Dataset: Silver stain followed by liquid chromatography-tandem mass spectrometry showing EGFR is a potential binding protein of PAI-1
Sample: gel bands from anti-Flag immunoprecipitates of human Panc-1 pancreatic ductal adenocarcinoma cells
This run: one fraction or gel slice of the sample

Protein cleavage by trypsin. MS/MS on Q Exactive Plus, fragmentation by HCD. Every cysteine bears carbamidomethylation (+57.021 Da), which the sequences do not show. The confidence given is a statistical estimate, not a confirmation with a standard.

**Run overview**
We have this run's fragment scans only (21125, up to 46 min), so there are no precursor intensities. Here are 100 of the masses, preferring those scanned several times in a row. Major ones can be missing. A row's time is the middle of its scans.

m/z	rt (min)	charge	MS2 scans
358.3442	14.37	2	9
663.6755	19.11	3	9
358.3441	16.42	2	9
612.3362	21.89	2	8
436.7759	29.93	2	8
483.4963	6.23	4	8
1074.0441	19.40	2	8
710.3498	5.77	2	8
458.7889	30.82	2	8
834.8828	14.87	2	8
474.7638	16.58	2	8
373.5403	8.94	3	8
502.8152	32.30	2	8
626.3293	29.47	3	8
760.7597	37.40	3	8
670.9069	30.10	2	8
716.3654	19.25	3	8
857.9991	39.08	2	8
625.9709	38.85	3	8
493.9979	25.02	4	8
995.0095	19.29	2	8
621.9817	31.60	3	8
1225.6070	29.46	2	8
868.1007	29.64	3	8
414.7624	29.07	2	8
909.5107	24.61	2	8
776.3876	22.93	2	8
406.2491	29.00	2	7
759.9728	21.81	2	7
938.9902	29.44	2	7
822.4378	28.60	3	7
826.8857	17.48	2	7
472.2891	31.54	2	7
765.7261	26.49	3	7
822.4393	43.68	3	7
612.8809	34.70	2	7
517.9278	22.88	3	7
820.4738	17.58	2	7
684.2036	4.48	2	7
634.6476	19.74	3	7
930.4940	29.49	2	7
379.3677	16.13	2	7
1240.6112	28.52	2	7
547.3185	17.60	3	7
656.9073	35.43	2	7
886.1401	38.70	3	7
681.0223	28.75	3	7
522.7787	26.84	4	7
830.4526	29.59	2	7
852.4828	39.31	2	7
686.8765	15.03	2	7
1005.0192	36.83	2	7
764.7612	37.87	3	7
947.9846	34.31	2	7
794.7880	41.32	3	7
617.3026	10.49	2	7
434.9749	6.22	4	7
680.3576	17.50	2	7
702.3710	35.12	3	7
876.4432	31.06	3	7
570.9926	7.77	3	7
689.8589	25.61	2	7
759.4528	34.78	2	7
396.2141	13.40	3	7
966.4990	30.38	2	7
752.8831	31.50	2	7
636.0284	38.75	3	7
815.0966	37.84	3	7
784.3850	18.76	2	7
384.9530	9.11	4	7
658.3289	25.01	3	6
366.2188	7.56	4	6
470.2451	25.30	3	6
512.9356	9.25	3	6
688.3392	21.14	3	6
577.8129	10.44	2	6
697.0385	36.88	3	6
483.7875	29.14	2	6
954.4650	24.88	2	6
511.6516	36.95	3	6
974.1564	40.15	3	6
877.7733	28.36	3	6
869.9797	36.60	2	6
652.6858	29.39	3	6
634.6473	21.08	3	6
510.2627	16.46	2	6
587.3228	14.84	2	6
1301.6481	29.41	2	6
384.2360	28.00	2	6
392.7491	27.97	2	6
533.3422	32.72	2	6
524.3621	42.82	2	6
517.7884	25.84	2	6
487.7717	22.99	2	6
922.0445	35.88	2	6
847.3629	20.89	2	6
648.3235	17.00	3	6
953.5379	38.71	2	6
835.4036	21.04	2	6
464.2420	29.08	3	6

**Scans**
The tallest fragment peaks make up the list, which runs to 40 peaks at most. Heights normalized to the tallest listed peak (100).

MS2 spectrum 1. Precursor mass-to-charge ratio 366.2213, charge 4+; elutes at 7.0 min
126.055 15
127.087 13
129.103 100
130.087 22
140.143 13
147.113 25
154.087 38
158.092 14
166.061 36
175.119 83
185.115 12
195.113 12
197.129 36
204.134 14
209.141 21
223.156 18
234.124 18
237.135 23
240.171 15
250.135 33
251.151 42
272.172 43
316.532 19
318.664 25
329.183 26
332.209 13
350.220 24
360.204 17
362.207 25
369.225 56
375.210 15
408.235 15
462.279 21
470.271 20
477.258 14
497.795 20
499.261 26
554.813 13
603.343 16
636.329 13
Best match: KKPNATRPVTPPR (almost certain)
Protein: Serine/threonine-protein phosphatase PP1-gamma catalytic subunit (PPP1CC, P36873)
Marked peaks:
m/z 175.119: y1
m/z 272.172: y2
m/z 369.225: y3
m/z 185.115: y3^2+
m/z 470.271: y4
m/z 462.279: y8^2+
m/z 497.795: y9^2+
m/z 554.813: y10^2+
m/z 603.343: y11^2+
m/z 129.103: b2^2+
m/z 158.092: y1-17
m/z 240.171: b2-17
m/z 195.113: PP internal
m/z 197.129: PV internal

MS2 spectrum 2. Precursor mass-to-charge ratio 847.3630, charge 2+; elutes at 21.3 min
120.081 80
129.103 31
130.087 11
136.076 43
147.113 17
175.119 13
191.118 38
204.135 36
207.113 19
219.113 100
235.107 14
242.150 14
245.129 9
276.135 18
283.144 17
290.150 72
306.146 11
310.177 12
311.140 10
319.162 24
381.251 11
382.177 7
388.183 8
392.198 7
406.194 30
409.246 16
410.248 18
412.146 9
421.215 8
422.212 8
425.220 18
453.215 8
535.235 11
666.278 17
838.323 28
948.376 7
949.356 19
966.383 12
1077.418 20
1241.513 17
Best match: FAAYFQQGDMESN[Deamidated]GK (almost certain)
Protein: Glucose-6-phosphate isomerase (GPI, P06744)
Marked peaks:
m/z 147.113: y1
m/z 204.135: y2
m/z 319.162: y3
m/z 406.194: y4
m/z 535.235: y5
m/z 666.278: y6
m/z 838.323: y8
m/z 966.383: y9
m/z 1241.513: y11
m/z 219.113: b2
m/z 290.150: b3
m/z 453.215: b4
m/z 129.103: y1-18
m/z 130.087: y1-17
m/z 388.183: y4-18
m/z 948.376: y9-18
m/z 949.356: y9-17
m/z 1077.418: y10-17
m/z 191.118: a2
m/z 425.220: a4
m/z 207.113: AY-28 internal
m/z 235.107: AY internal
m/z 276.135: FQ internal
m/z 283.144: YF-28 internal
m/z 306.146: AAY internal
m/z 311.140: YF internal
m/z 382.177: AYF internal
m/z 120.081: imm. F
m/z 136.076: imm. Y

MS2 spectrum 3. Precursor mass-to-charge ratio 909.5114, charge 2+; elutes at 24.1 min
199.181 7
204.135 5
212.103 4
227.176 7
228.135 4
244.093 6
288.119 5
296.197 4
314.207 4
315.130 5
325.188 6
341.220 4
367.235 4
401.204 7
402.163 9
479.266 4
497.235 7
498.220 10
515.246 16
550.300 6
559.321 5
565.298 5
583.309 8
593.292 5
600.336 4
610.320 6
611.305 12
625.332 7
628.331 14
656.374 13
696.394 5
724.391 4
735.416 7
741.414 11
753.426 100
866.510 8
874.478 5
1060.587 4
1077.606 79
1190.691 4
Best match: ILSAENIPNLPPGGGLAGK (almost certain)
Protein: Protein phosphatase 1B (PPM1B, O75688)
Marked peaks:
m/z 204.135: y2
m/z 559.321: y7
m/z 656.374: y8
m/z 753.426: y9
m/z 866.510: y10
m/z 1077.606: y12
m/z 1190.691: y13
m/z 227.176: b2
m/z 314.207: b3
m/z 628.331: b6
m/z 741.414: b7
m/z 1060.587: y12-17
m/z 296.197: b3-18
m/z 367.235: b4-18
m/z 610.320: b6-18
m/z 611.305: b6-17
m/z 724.391: b7-17
m/z 199.181: a2
m/z 600.336: a6
m/z 212.103: PN internal
m/z 228.135: NI internal
m/z 244.093: EN internal
m/z 288.119: SAE internal
m/z 315.130: AEN internal
m/z 325.188: NIP internal
m/z 401.204: LSAE internal
m/z 402.163: SAEN internal

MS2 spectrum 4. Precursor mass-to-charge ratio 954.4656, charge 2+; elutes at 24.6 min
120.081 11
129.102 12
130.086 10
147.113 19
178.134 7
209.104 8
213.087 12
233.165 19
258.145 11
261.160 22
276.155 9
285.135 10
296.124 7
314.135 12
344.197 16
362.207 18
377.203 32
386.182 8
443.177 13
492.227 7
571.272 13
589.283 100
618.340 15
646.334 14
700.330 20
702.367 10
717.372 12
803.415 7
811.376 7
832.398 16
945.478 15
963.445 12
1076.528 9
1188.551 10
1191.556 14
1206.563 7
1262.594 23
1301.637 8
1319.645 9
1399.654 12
Best match: LFTFHADICTLPDTEK (almost certain)
Protein: Albumin (ALB, P02769, Bos taurus), a common contaminant
Marked peaks:
m/z 147.113: y1
m/z 276.155: y2
m/z 377.203: y3
m/z 492.227: y4
m/z 589.283: y5
m/z 702.367: y6
m/z 803.415: y7
m/z 963.445: y8
m/z 1076.528: y9
m/z 1191.556: y10
m/z 1262.594: y11
m/z 1399.654: y12
m/z 700.330: y12^2+
m/z 261.160: b2
m/z 362.207: b3
m/z 646.334: b5
m/z 717.372: b6
m/z 832.398: b7
m/z 945.478: b8
m/z 1206.563: b10
m/z 1319.645: b11
m/z 129.102: y1-18
m/z 130.086: y1-17
m/z 258.145: y2-18
m/z 571.272: y5-18
m/z 344.197: b3-18
m/z 1188.551: b10-18
m/z 1301.637: b11-18
m/z 233.165: a2
m/z 618.340: a5
m/z 209.104: HA internal
m/z 213.087: PD internal
m/z 285.135: FH internal
m/z 296.124: PDT-18 internal
m/z 314.135: PDT internal
m/z 386.182: TFH internal
m/z 443.177: PDTE internal
m/z 120.081: imm. F

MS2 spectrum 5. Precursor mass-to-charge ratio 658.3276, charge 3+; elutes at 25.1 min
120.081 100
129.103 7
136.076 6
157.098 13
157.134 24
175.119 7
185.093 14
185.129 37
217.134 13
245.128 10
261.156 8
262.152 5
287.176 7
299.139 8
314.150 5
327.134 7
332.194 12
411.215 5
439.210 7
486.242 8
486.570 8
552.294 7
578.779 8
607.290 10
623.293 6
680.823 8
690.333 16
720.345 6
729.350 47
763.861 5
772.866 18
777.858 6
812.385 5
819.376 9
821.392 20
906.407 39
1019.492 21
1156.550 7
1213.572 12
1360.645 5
Best match: LAFPSPFGHLSEGFSHSR (almost certain)
Protein: Sequestosome-1 (SQSTM1, Q13501)
Marked peaks:
m/z 175.119: y1
m/z 262.152: y2
m/z 486.242: y4
m/z 690.333: y6
m/z 819.376: y7
m/z 906.407: y8
m/z 1019.492: y9
m/z 1156.550: y10
m/z 578.779: y10^2+
m/z 1213.572: y11
m/z 607.290: y11^2+
m/z 1360.645: y12
m/z 680.823: y12^2+
m/z 729.350: y13^2+
m/z 772.866: y14^2+
m/z 821.392: y15^2+
m/z 185.129: b2
m/z 332.194: b3
m/z 720.345: y13-18^2+
m/z 763.861: y14-18^2+
m/z 812.385: y15-18^2+
m/z 157.134: a2
m/z 157.098: PS-28 internal
m/z 185.093: PS internal
m/z 217.134: FP-28 internal
m/z 245.128: FP internal
m/z 439.210: PFGH internal
m/z 552.294: PFGHL internal
m/z 623.293: PSPFGH internal
m/z 120.081: imm. F

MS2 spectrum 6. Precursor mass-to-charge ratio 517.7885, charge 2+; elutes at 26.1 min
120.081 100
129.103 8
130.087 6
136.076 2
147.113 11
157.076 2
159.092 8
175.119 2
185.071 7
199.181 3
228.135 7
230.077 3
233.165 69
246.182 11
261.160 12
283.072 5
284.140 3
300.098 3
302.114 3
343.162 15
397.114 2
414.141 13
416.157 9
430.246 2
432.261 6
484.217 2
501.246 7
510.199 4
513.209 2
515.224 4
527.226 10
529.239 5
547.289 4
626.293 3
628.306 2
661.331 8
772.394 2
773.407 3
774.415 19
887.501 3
Best match: FIINDWVK (almost certain)
Protein: Plasminogen activator inhibitor 1 (SERPINE1, P05121)
Marked peaks:
m/z 147.113: y1
m/z 246.182: y2
m/z 432.261: y3
m/z 547.289: y4
m/z 661.331: y5
m/z 774.415: y6
m/z 887.501: y7
m/z 261.160: b2
m/z 129.103: y1-18
m/z 130.087: y1-17
m/z 233.165: a2
m/z 228.135: IN internal
m/z 230.077: ND internal
m/z 302.114: DW internal
m/z 343.162: IND internal
m/z 416.157: NDW internal
m/z 515.224: NDWV internal
m/z 529.239: INDW internal
m/z 120.081: imm. F
m/z 159.092: imm. W

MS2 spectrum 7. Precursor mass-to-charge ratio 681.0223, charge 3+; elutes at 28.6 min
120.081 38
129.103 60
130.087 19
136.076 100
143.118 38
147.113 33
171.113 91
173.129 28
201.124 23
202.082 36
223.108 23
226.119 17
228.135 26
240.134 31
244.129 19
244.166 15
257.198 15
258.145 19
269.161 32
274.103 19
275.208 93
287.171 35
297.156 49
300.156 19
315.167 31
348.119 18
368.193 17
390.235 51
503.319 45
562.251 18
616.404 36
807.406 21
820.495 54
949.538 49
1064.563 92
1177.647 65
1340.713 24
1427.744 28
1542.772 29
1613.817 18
Best match: LGGSLADSYLDEGFLLDKK (almost certain)
Protein: T-complex protein 1 subunit beta (CCT2, P78371)
Marked peaks:
m/z 147.113: y1
m/z 275.208: y2
m/z 390.235: y3
m/z 503.319: y4
m/z 616.404: y5
m/z 820.495: y7
m/z 949.538: y8
m/z 1064.563: y9
m/z 1177.647: y10
m/z 1340.713: y11
m/z 1427.744: y12
m/z 1542.772: y13
m/z 1613.817: y14
m/z 807.406: y14^2+
m/z 171.113: b2
m/z 228.135: b3
m/z 315.167: b4
m/z 129.103: y1-18
m/z 130.087: y1-17
m/z 257.198: y2-18
m/z 297.156: b4-18
m/z 143.118: a2
m/z 287.171: a4
m/z 173.129: SL-28 internal
m/z 201.124: SL internal
m/z 202.082: GGS internal
m/z 240.134: GSL-18 internal
m/z 244.129: DK internal
m/z 258.145: GSL internal
m/z 274.103: ADS internal
m/z 300.156: LAD internal
m/z 120.081: imm. F
m/z 136.076: imm. Y

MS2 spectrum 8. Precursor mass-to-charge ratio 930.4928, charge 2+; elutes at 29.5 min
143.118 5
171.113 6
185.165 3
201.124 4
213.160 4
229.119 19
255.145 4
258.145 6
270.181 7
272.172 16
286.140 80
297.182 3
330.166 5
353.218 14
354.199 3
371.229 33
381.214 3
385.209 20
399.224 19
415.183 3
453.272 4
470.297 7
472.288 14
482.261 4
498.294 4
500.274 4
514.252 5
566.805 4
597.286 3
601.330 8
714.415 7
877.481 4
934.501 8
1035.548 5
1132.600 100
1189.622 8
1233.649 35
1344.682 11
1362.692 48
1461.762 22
Best match: LDGLVETPTGYIESLPR (almost certain)
Protein: Nucleosome assembly protein 1-like 1 (NAP1L1, P55209)
Marked peaks:
m/z 272.172: y2
m/z 472.288: y4
m/z 601.330: y5
m/z 714.415: y6
m/z 877.481: y7
m/z 934.501: y8
m/z 1035.548: y9
m/z 1132.600: y10
m/z 566.805: y10^2+
m/z 1233.649: y11
m/z 1362.692: y12
m/z 1461.762: y13
m/z 229.119: b2
m/z 286.140: b3
m/z 399.224: b4
m/z 498.294: b5
m/z 255.145: y2-17
m/z 1344.682: y12-18
m/z 381.214: b4-18
m/z 201.124: a2
m/z 258.145: a3
m/z 371.229: a4
m/z 470.297: a5
m/z 143.118: GL-28 internal
m/z 171.113: GL internal
m/z 185.165: LV-28 internal
m/z 213.160: LV internal
m/z 270.181: GLV internal
m/z 330.166: VET internal
m/z 385.209: DGLV internal

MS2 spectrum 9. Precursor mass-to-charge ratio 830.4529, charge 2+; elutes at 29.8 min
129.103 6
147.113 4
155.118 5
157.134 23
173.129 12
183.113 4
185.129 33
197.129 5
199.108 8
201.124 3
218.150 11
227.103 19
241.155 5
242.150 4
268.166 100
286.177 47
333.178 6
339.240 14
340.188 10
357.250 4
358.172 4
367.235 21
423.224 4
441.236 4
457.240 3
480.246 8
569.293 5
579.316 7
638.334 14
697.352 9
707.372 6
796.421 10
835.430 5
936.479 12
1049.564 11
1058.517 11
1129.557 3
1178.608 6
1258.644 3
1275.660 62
Best match: ALTVPELTQQVFDAK (almost certain)
Protein: Tubulin beta chain (TUBB, P07437)
Marked peaks:
m/z 147.113: y1
m/z 218.150: y2
m/z 333.178: y3
m/z 480.246: y4
m/z 579.316: y5
m/z 707.372: y6
m/z 835.430: y7
m/z 936.479: y8
m/z 1049.564: y9
m/z 1178.608: y10
m/z 1275.660: y11
m/z 638.334: y11^2+
m/z 185.129: b2
m/z 286.177: b3
m/z 129.103: y1-18
m/z 201.124: y2-17
m/z 1258.644: y11-17
m/z 268.166: b3-18
m/z 367.235: b4-18
m/z 157.134: a2
m/z 197.129: VP internal
m/z 199.108: PE-28 internal
m/z 227.103: PE internal
m/z 340.188: PEL internal
m/z 358.172: TQQ internal
m/z 441.236: PELT internal
m/z 457.240: TQQV internal
m/z 569.293: PELTQ internal
m/z 697.352: PELTQQ internal

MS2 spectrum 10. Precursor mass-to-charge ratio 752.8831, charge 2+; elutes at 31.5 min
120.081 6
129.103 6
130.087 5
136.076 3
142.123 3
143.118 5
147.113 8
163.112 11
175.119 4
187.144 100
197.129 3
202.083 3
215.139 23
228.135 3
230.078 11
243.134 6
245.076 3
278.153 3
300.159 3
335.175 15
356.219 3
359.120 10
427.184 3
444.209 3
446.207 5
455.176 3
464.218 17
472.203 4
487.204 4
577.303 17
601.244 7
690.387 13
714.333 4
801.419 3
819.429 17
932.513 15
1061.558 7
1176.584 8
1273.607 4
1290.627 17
Best match: TLNDELEIIEGMK (almost certain)
Protein: 60 kDa heat shock protein, mitochondrial (HSPD1, P10809)
Marked peaks:
m/z 147.113: y1
m/z 278.153: y2
m/z 335.175: y3
m/z 464.218: y4
m/z 577.303: y5
m/z 690.387: y6
m/z 819.429: y7
m/z 932.513: y8
m/z 1061.558: y9
m/z 1176.584: y10
m/z 1290.627: y11
m/z 215.139: b2
m/z 444.209: b4
m/z 129.103: y1-18
m/z 130.087: y1-17
m/z 446.207: y4-18
m/z 801.419: y7-18
m/z 1273.607: y11-17
m/z 197.129: b2-18
m/z 427.184: b4-17
m/z 187.144: a2
m/z 202.083: ND-28 internal
m/z 228.135: LN internal
m/z 230.078: ND internal
m/z 243.134: EL internal
m/z 245.076: DE internal
m/z 356.219: LEI internal
m/z 359.120: NDE internal
m/z 472.203: LNDE internal
m/z 487.204: DELE internal

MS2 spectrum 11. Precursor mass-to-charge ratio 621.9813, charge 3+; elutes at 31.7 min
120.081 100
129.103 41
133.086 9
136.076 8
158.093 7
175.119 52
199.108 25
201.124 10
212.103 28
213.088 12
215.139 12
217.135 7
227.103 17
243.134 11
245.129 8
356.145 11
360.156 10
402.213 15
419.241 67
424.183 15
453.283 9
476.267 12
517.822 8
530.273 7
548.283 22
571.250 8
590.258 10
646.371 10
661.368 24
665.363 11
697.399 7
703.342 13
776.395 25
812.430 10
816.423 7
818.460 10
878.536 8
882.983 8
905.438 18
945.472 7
Best match: KIPNPDFFEDLEPFR (almost certain)
Protein: Calnexin (CANX, P27824)
Marked peaks:
m/z 175.119: y1
m/z 419.241: y3
m/z 548.283: y4
m/z 661.368: y5
m/z 776.395: y6
m/z 905.438: y7
m/z 453.283: b4
m/z 665.363: b6
m/z 812.430: b7
m/z 158.093: y1-17
m/z 402.213: y3-17
m/z 530.273: y4-18
m/z 199.108: EP-28 internal
m/z 212.103: PN internal
m/z 213.088: PD internal
m/z 215.139: LE-28 internal
m/z 217.135: PF-28 internal
m/z 227.103: EP internal
m/z 243.134: LE internal
m/z 245.129: PF internal
m/z 360.156: PDF internal
m/z 424.183: PNPD internal
m/z 571.250: PNPDF internal
m/z 120.081: imm. F

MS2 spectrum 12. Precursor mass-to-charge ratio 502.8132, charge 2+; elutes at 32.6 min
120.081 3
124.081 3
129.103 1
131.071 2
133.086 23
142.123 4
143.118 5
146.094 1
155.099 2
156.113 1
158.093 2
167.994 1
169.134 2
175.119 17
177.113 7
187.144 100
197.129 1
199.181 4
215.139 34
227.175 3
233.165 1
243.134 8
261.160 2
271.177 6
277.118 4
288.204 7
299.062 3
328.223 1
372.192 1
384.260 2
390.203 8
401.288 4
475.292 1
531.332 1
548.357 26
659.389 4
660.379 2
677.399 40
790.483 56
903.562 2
Best match: TLIEFLLR (almost certain)
Protein: Cytosol aminopeptidase (LAP3, P28838)
Marked peaks:
m/z 175.119: y1
m/z 288.204: y2
m/z 401.288: y3
m/z 548.357: y4
m/z 677.399: y5
m/z 790.483: y6
m/z 903.562: y7
m/z 215.139: b2
m/z 328.223: b3
m/z 158.093: y1-17
m/z 271.177: y2-17
m/z 384.260: y3-17
m/z 531.332: y4-17
m/z 659.389: y5-18
m/z 660.379: y5-17
m/z 197.129: b2-18
m/z 187.144: a2
m/z 199.181: LI-28 internal
m/z 227.175: LI internal
m/z 233.165: FL-28 internal
m/z 243.134: IE internal
m/z 261.160: FL internal
m/z 277.118: EF internal
m/z 372.192: IEF-18 internal
m/z 390.203: IEF internal
m/z 120.081: imm. F

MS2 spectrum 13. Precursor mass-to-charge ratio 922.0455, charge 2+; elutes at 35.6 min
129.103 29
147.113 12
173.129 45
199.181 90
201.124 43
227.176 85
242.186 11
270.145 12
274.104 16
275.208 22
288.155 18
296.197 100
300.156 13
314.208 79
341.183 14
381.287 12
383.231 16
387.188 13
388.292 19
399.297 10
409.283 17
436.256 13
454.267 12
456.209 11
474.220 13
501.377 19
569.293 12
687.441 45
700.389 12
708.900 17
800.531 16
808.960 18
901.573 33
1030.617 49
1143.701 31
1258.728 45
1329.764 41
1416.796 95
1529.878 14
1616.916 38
Best match: ILSISADIETIGEILKK (almost certain)
Protein: Heterogeneous nuclear ribonucleoprotein K (HNRNPK, P61978)
Marked peaks:
m/z 147.113: y1
m/z 275.208: y2
m/z 388.292: y3
m/z 501.377: y4
m/z 687.441: y6
m/z 800.531: y7
m/z 901.573: y8
m/z 1030.617: y9
m/z 1143.701: y10
m/z 1258.728: y11
m/z 1329.764: y12
m/z 1416.796: y13
m/z 708.900: y13^2+
m/z 1529.878: y14
m/z 1616.916: y15
m/z 808.960: y15^2+
m/z 227.176: b2
m/z 314.208: b3
m/z 700.389: b7
m/z 129.103: y1-18
m/z 296.197: b3-18
m/z 409.283: b4-18
m/z 199.181: a2
m/z 173.129: LS-28 internal
m/z 201.124: LS internal
m/z 242.186: LK internal
m/z 270.145: SIS-18 internal
m/z 274.104: SAD internal
m/z 288.155: SIS internal
m/z 300.156: ADI internal
m/z 387.188: ISAD internal

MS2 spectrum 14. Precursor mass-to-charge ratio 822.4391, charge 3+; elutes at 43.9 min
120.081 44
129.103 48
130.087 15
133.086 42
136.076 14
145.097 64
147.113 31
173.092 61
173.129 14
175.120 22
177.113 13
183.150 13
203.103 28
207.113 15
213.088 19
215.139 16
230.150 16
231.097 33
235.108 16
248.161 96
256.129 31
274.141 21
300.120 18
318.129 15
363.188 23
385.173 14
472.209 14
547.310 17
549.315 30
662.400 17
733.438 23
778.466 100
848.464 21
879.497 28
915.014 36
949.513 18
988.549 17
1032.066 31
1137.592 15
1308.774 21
Best match: TATESFASDPILYRPVAVALDTK (almost certain)
Protein: Pyruvate kinase PKM (PKM, P14618)
Marked peaks:
m/z 147.113: y1
m/z 248.161: y2
m/z 363.188: y3
m/z 547.310: y5
m/z 778.466: y14^2+
m/z 879.497: y16^2+
m/z 915.014: y17^2+
m/z 988.549: y18^2+
m/z 1032.066: y19^2+
m/z 173.092: b2
m/z 274.141: b3
m/z 129.103: y1-18
m/z 130.087: y1-17
m/z 230.150: y2-18
m/z 256.129: b3-18
m/z 385.173: b4-18
m/z 472.209: b5-18
m/z 145.097: a2
m/z 203.103: TE-28 internal
m/z 207.113: SF-28 internal
m/z 213.088: DP internal
m/z 231.097: TE internal
m/z 235.108: SF internal
m/z 300.120: SDP internal
m/z 318.129: TES internal
m/z 120.081: imm. F
m/z 136.076: imm. Y

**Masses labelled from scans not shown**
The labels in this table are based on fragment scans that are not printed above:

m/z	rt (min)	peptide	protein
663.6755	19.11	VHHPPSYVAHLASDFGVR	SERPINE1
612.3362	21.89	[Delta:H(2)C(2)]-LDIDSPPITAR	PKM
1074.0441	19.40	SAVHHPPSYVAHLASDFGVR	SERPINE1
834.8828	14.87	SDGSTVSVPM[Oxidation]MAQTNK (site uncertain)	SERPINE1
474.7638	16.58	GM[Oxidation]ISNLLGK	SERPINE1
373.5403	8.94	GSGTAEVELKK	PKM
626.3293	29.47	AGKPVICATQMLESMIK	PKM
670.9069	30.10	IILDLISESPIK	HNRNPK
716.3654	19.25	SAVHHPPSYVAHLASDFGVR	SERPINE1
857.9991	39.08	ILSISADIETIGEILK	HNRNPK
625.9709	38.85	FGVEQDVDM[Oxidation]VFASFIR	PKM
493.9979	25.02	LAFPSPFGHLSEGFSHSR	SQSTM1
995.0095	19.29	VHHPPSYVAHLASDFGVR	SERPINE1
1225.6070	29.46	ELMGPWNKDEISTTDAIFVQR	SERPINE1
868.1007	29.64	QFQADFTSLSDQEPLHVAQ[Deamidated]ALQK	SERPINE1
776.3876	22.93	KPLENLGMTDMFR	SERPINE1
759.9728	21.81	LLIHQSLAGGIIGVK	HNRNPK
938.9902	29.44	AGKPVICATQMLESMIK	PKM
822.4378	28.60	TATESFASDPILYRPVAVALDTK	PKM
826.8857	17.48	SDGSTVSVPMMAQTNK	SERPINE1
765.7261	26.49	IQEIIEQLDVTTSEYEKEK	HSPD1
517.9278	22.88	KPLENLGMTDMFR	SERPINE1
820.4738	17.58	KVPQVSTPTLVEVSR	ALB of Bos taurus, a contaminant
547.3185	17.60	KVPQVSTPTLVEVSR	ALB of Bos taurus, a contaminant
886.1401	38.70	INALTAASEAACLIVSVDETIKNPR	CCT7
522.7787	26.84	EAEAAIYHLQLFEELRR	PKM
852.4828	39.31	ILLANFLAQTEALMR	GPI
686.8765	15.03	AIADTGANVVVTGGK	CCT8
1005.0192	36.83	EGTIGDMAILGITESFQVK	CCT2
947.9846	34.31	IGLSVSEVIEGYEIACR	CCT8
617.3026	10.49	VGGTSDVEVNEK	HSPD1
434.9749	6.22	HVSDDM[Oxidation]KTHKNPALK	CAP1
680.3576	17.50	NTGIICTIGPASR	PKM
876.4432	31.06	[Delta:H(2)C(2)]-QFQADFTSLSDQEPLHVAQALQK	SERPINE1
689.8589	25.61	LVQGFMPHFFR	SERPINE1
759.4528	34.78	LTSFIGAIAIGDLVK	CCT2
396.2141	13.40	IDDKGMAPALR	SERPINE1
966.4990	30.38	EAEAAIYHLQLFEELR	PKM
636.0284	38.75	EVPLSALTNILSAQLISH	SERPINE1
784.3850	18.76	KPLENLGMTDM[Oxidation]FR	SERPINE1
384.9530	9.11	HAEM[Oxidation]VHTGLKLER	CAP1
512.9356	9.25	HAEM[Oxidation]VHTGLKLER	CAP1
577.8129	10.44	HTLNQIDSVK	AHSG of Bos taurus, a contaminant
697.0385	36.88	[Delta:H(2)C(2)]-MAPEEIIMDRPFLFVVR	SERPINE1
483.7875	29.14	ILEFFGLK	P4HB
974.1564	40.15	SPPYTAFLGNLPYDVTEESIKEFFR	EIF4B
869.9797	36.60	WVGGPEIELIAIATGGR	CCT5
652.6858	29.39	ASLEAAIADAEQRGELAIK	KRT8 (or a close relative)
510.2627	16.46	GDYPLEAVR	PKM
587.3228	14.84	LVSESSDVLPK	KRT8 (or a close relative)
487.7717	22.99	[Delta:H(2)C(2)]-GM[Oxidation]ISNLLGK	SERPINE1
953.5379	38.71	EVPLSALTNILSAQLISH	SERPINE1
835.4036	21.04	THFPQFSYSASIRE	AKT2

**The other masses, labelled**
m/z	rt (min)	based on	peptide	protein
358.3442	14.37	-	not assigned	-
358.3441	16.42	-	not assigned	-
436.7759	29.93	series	likely a PEG-type polymer or detergent, one of a series with steps of C2H4O	-
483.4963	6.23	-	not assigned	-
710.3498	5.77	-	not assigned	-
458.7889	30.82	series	likely a PEG-type polymer or detergent, one of a series with steps of C2H4O	-
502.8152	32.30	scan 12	TLIEFLLR	LAP3
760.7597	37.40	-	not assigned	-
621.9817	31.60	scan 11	KIPNPDFFEDLEPFR	CANX
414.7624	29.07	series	likely a PEG-type polymer or detergent, one of a series with steps of C2H4O	-
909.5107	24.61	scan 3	ILSAENIPNLPPGGGLAGK	PPM1B
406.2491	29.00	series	likely a PEG-type polymer or detergent, one of a series with steps of C2H4O	-
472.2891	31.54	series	likely a PEG-type polymer or detergent, one of a series with steps of C2H4O	-
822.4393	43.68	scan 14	TATESFASDPILYRPVAVALDTK	PKM
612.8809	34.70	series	likely a PEG-type polymer or detergent, one of a series with steps of C2H4O	-
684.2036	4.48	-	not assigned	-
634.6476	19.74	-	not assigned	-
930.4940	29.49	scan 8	LDGLVETPTGYIESLPR	NAP1L1
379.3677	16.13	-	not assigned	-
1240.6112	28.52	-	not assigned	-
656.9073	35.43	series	likely a PEG-type polymer or detergent, one of a series with steps of C2H4O	-
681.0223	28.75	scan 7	LGGSLADSYLDEGFLLDKK	CCT2
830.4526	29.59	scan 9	ALTVPELTQQVFDAK	TUBB
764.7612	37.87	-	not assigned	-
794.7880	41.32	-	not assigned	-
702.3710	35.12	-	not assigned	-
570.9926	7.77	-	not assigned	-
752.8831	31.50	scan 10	TLNDELEIIEGMK	HSPD1
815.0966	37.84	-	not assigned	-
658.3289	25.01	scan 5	LAFPSPFGHLSEGFSHSR	SQSTM1
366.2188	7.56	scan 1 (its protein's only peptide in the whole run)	KKPNATRPVTPPR	PPP1CC (rests on one peptide)
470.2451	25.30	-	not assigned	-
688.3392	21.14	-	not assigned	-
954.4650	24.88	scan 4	LFTFHADICTLPDTEK	ALB of Bos taurus, a contaminant
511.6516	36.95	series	likely a PEG-type polymer or detergent, one of a series with steps of C2H4O	-
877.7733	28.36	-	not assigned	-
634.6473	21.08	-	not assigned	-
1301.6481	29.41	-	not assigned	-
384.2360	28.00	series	likely a PEG-type polymer or detergent, one of a series with steps of C2H4O	-
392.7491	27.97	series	likely a PEG-type polymer or detergent, one of a series with steps of C2H4O	-
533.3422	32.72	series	likely a PEG-type polymer or detergent, one of a series with steps of C2H4O	-
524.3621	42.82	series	likely a PEG-type polymer or detergent, one of a series with steps of C2H4O	-
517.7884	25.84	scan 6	FIINDWVK	SERPINE1
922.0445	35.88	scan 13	ILSISADIETIGEILKK	HNRNPK
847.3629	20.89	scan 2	FAAYFQQGDMESN[Deamidated]GK	GPI
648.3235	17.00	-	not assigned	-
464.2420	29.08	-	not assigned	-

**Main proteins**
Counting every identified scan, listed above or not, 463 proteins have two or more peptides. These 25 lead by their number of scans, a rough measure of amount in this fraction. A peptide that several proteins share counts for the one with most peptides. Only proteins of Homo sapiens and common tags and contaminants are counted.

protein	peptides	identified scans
Plasminogen activator inhibitor 1 (SERPINE1, P05121)	106	1161
Pyruvate kinase PKM (PKM, P14618)	78	823
60 kDa heat shock protein, mitochondrial (HSPD1, P10809)	52	394
Albumin (ALB, P02769, Bos taurus), a common contaminant	59	381
Keratin, type II cytoskeletal 8 (KRT8, P05787)	56	318
T-complex protein 1 subunit epsilon (CCT5, P48643)	54	269
Heterogeneous nuclear ribonucleoprotein K (HNRNPK, P61978)	33	241
T-complex protein 1 subunit beta (CCT2, P78371)	49	224
T-complex protein 1 subunit eta (CCT7, Q99832)	48	184
T-complex protein 1 subunit theta (CCT8, P50990)	48	181
T-complex protein 1 subunit zeta (CCT6A, P40227)	37	174
T-complex protein 1 subunit gamma (CCT3, P49368)	46	170
T-complex protein 1 subunit delta (CCT4, P50991)	42	166
T-complex protein 1 subunit alpha (TCP1, P17987)	39	160
Protein disulfide-isomerase A3 (PDIA3, P30101)	41	145
Glucose-6-phosphate isomerase (GPI, P06744)	31	140
Protein disulfide-isomerase (P4HB, P07237)	38	138
Tyrosine--tRNA ligase, cytoplasmic (YARS1, P54577)	46	134
Protein phosphatase 1B (PPM1B, O75688)	27	118
Glucose-6-phosphate 1-dehydrogenase (G6PD, P11413)	42	116
RAC-beta serine/threonine-protein kinase (AKT2, P31751)	31	114
Adenylyl cyclase-associated protein 1 (CAP1, Q01518)	38	113
Serine/threonine-protein kinase 38 (STK38, Q15208)	30	107
Sequestosome-1 (SQSTM1, Q13501)	23	105
Polypyrimidine tract-binding protein 1 (PTBP1, P26599)	23	93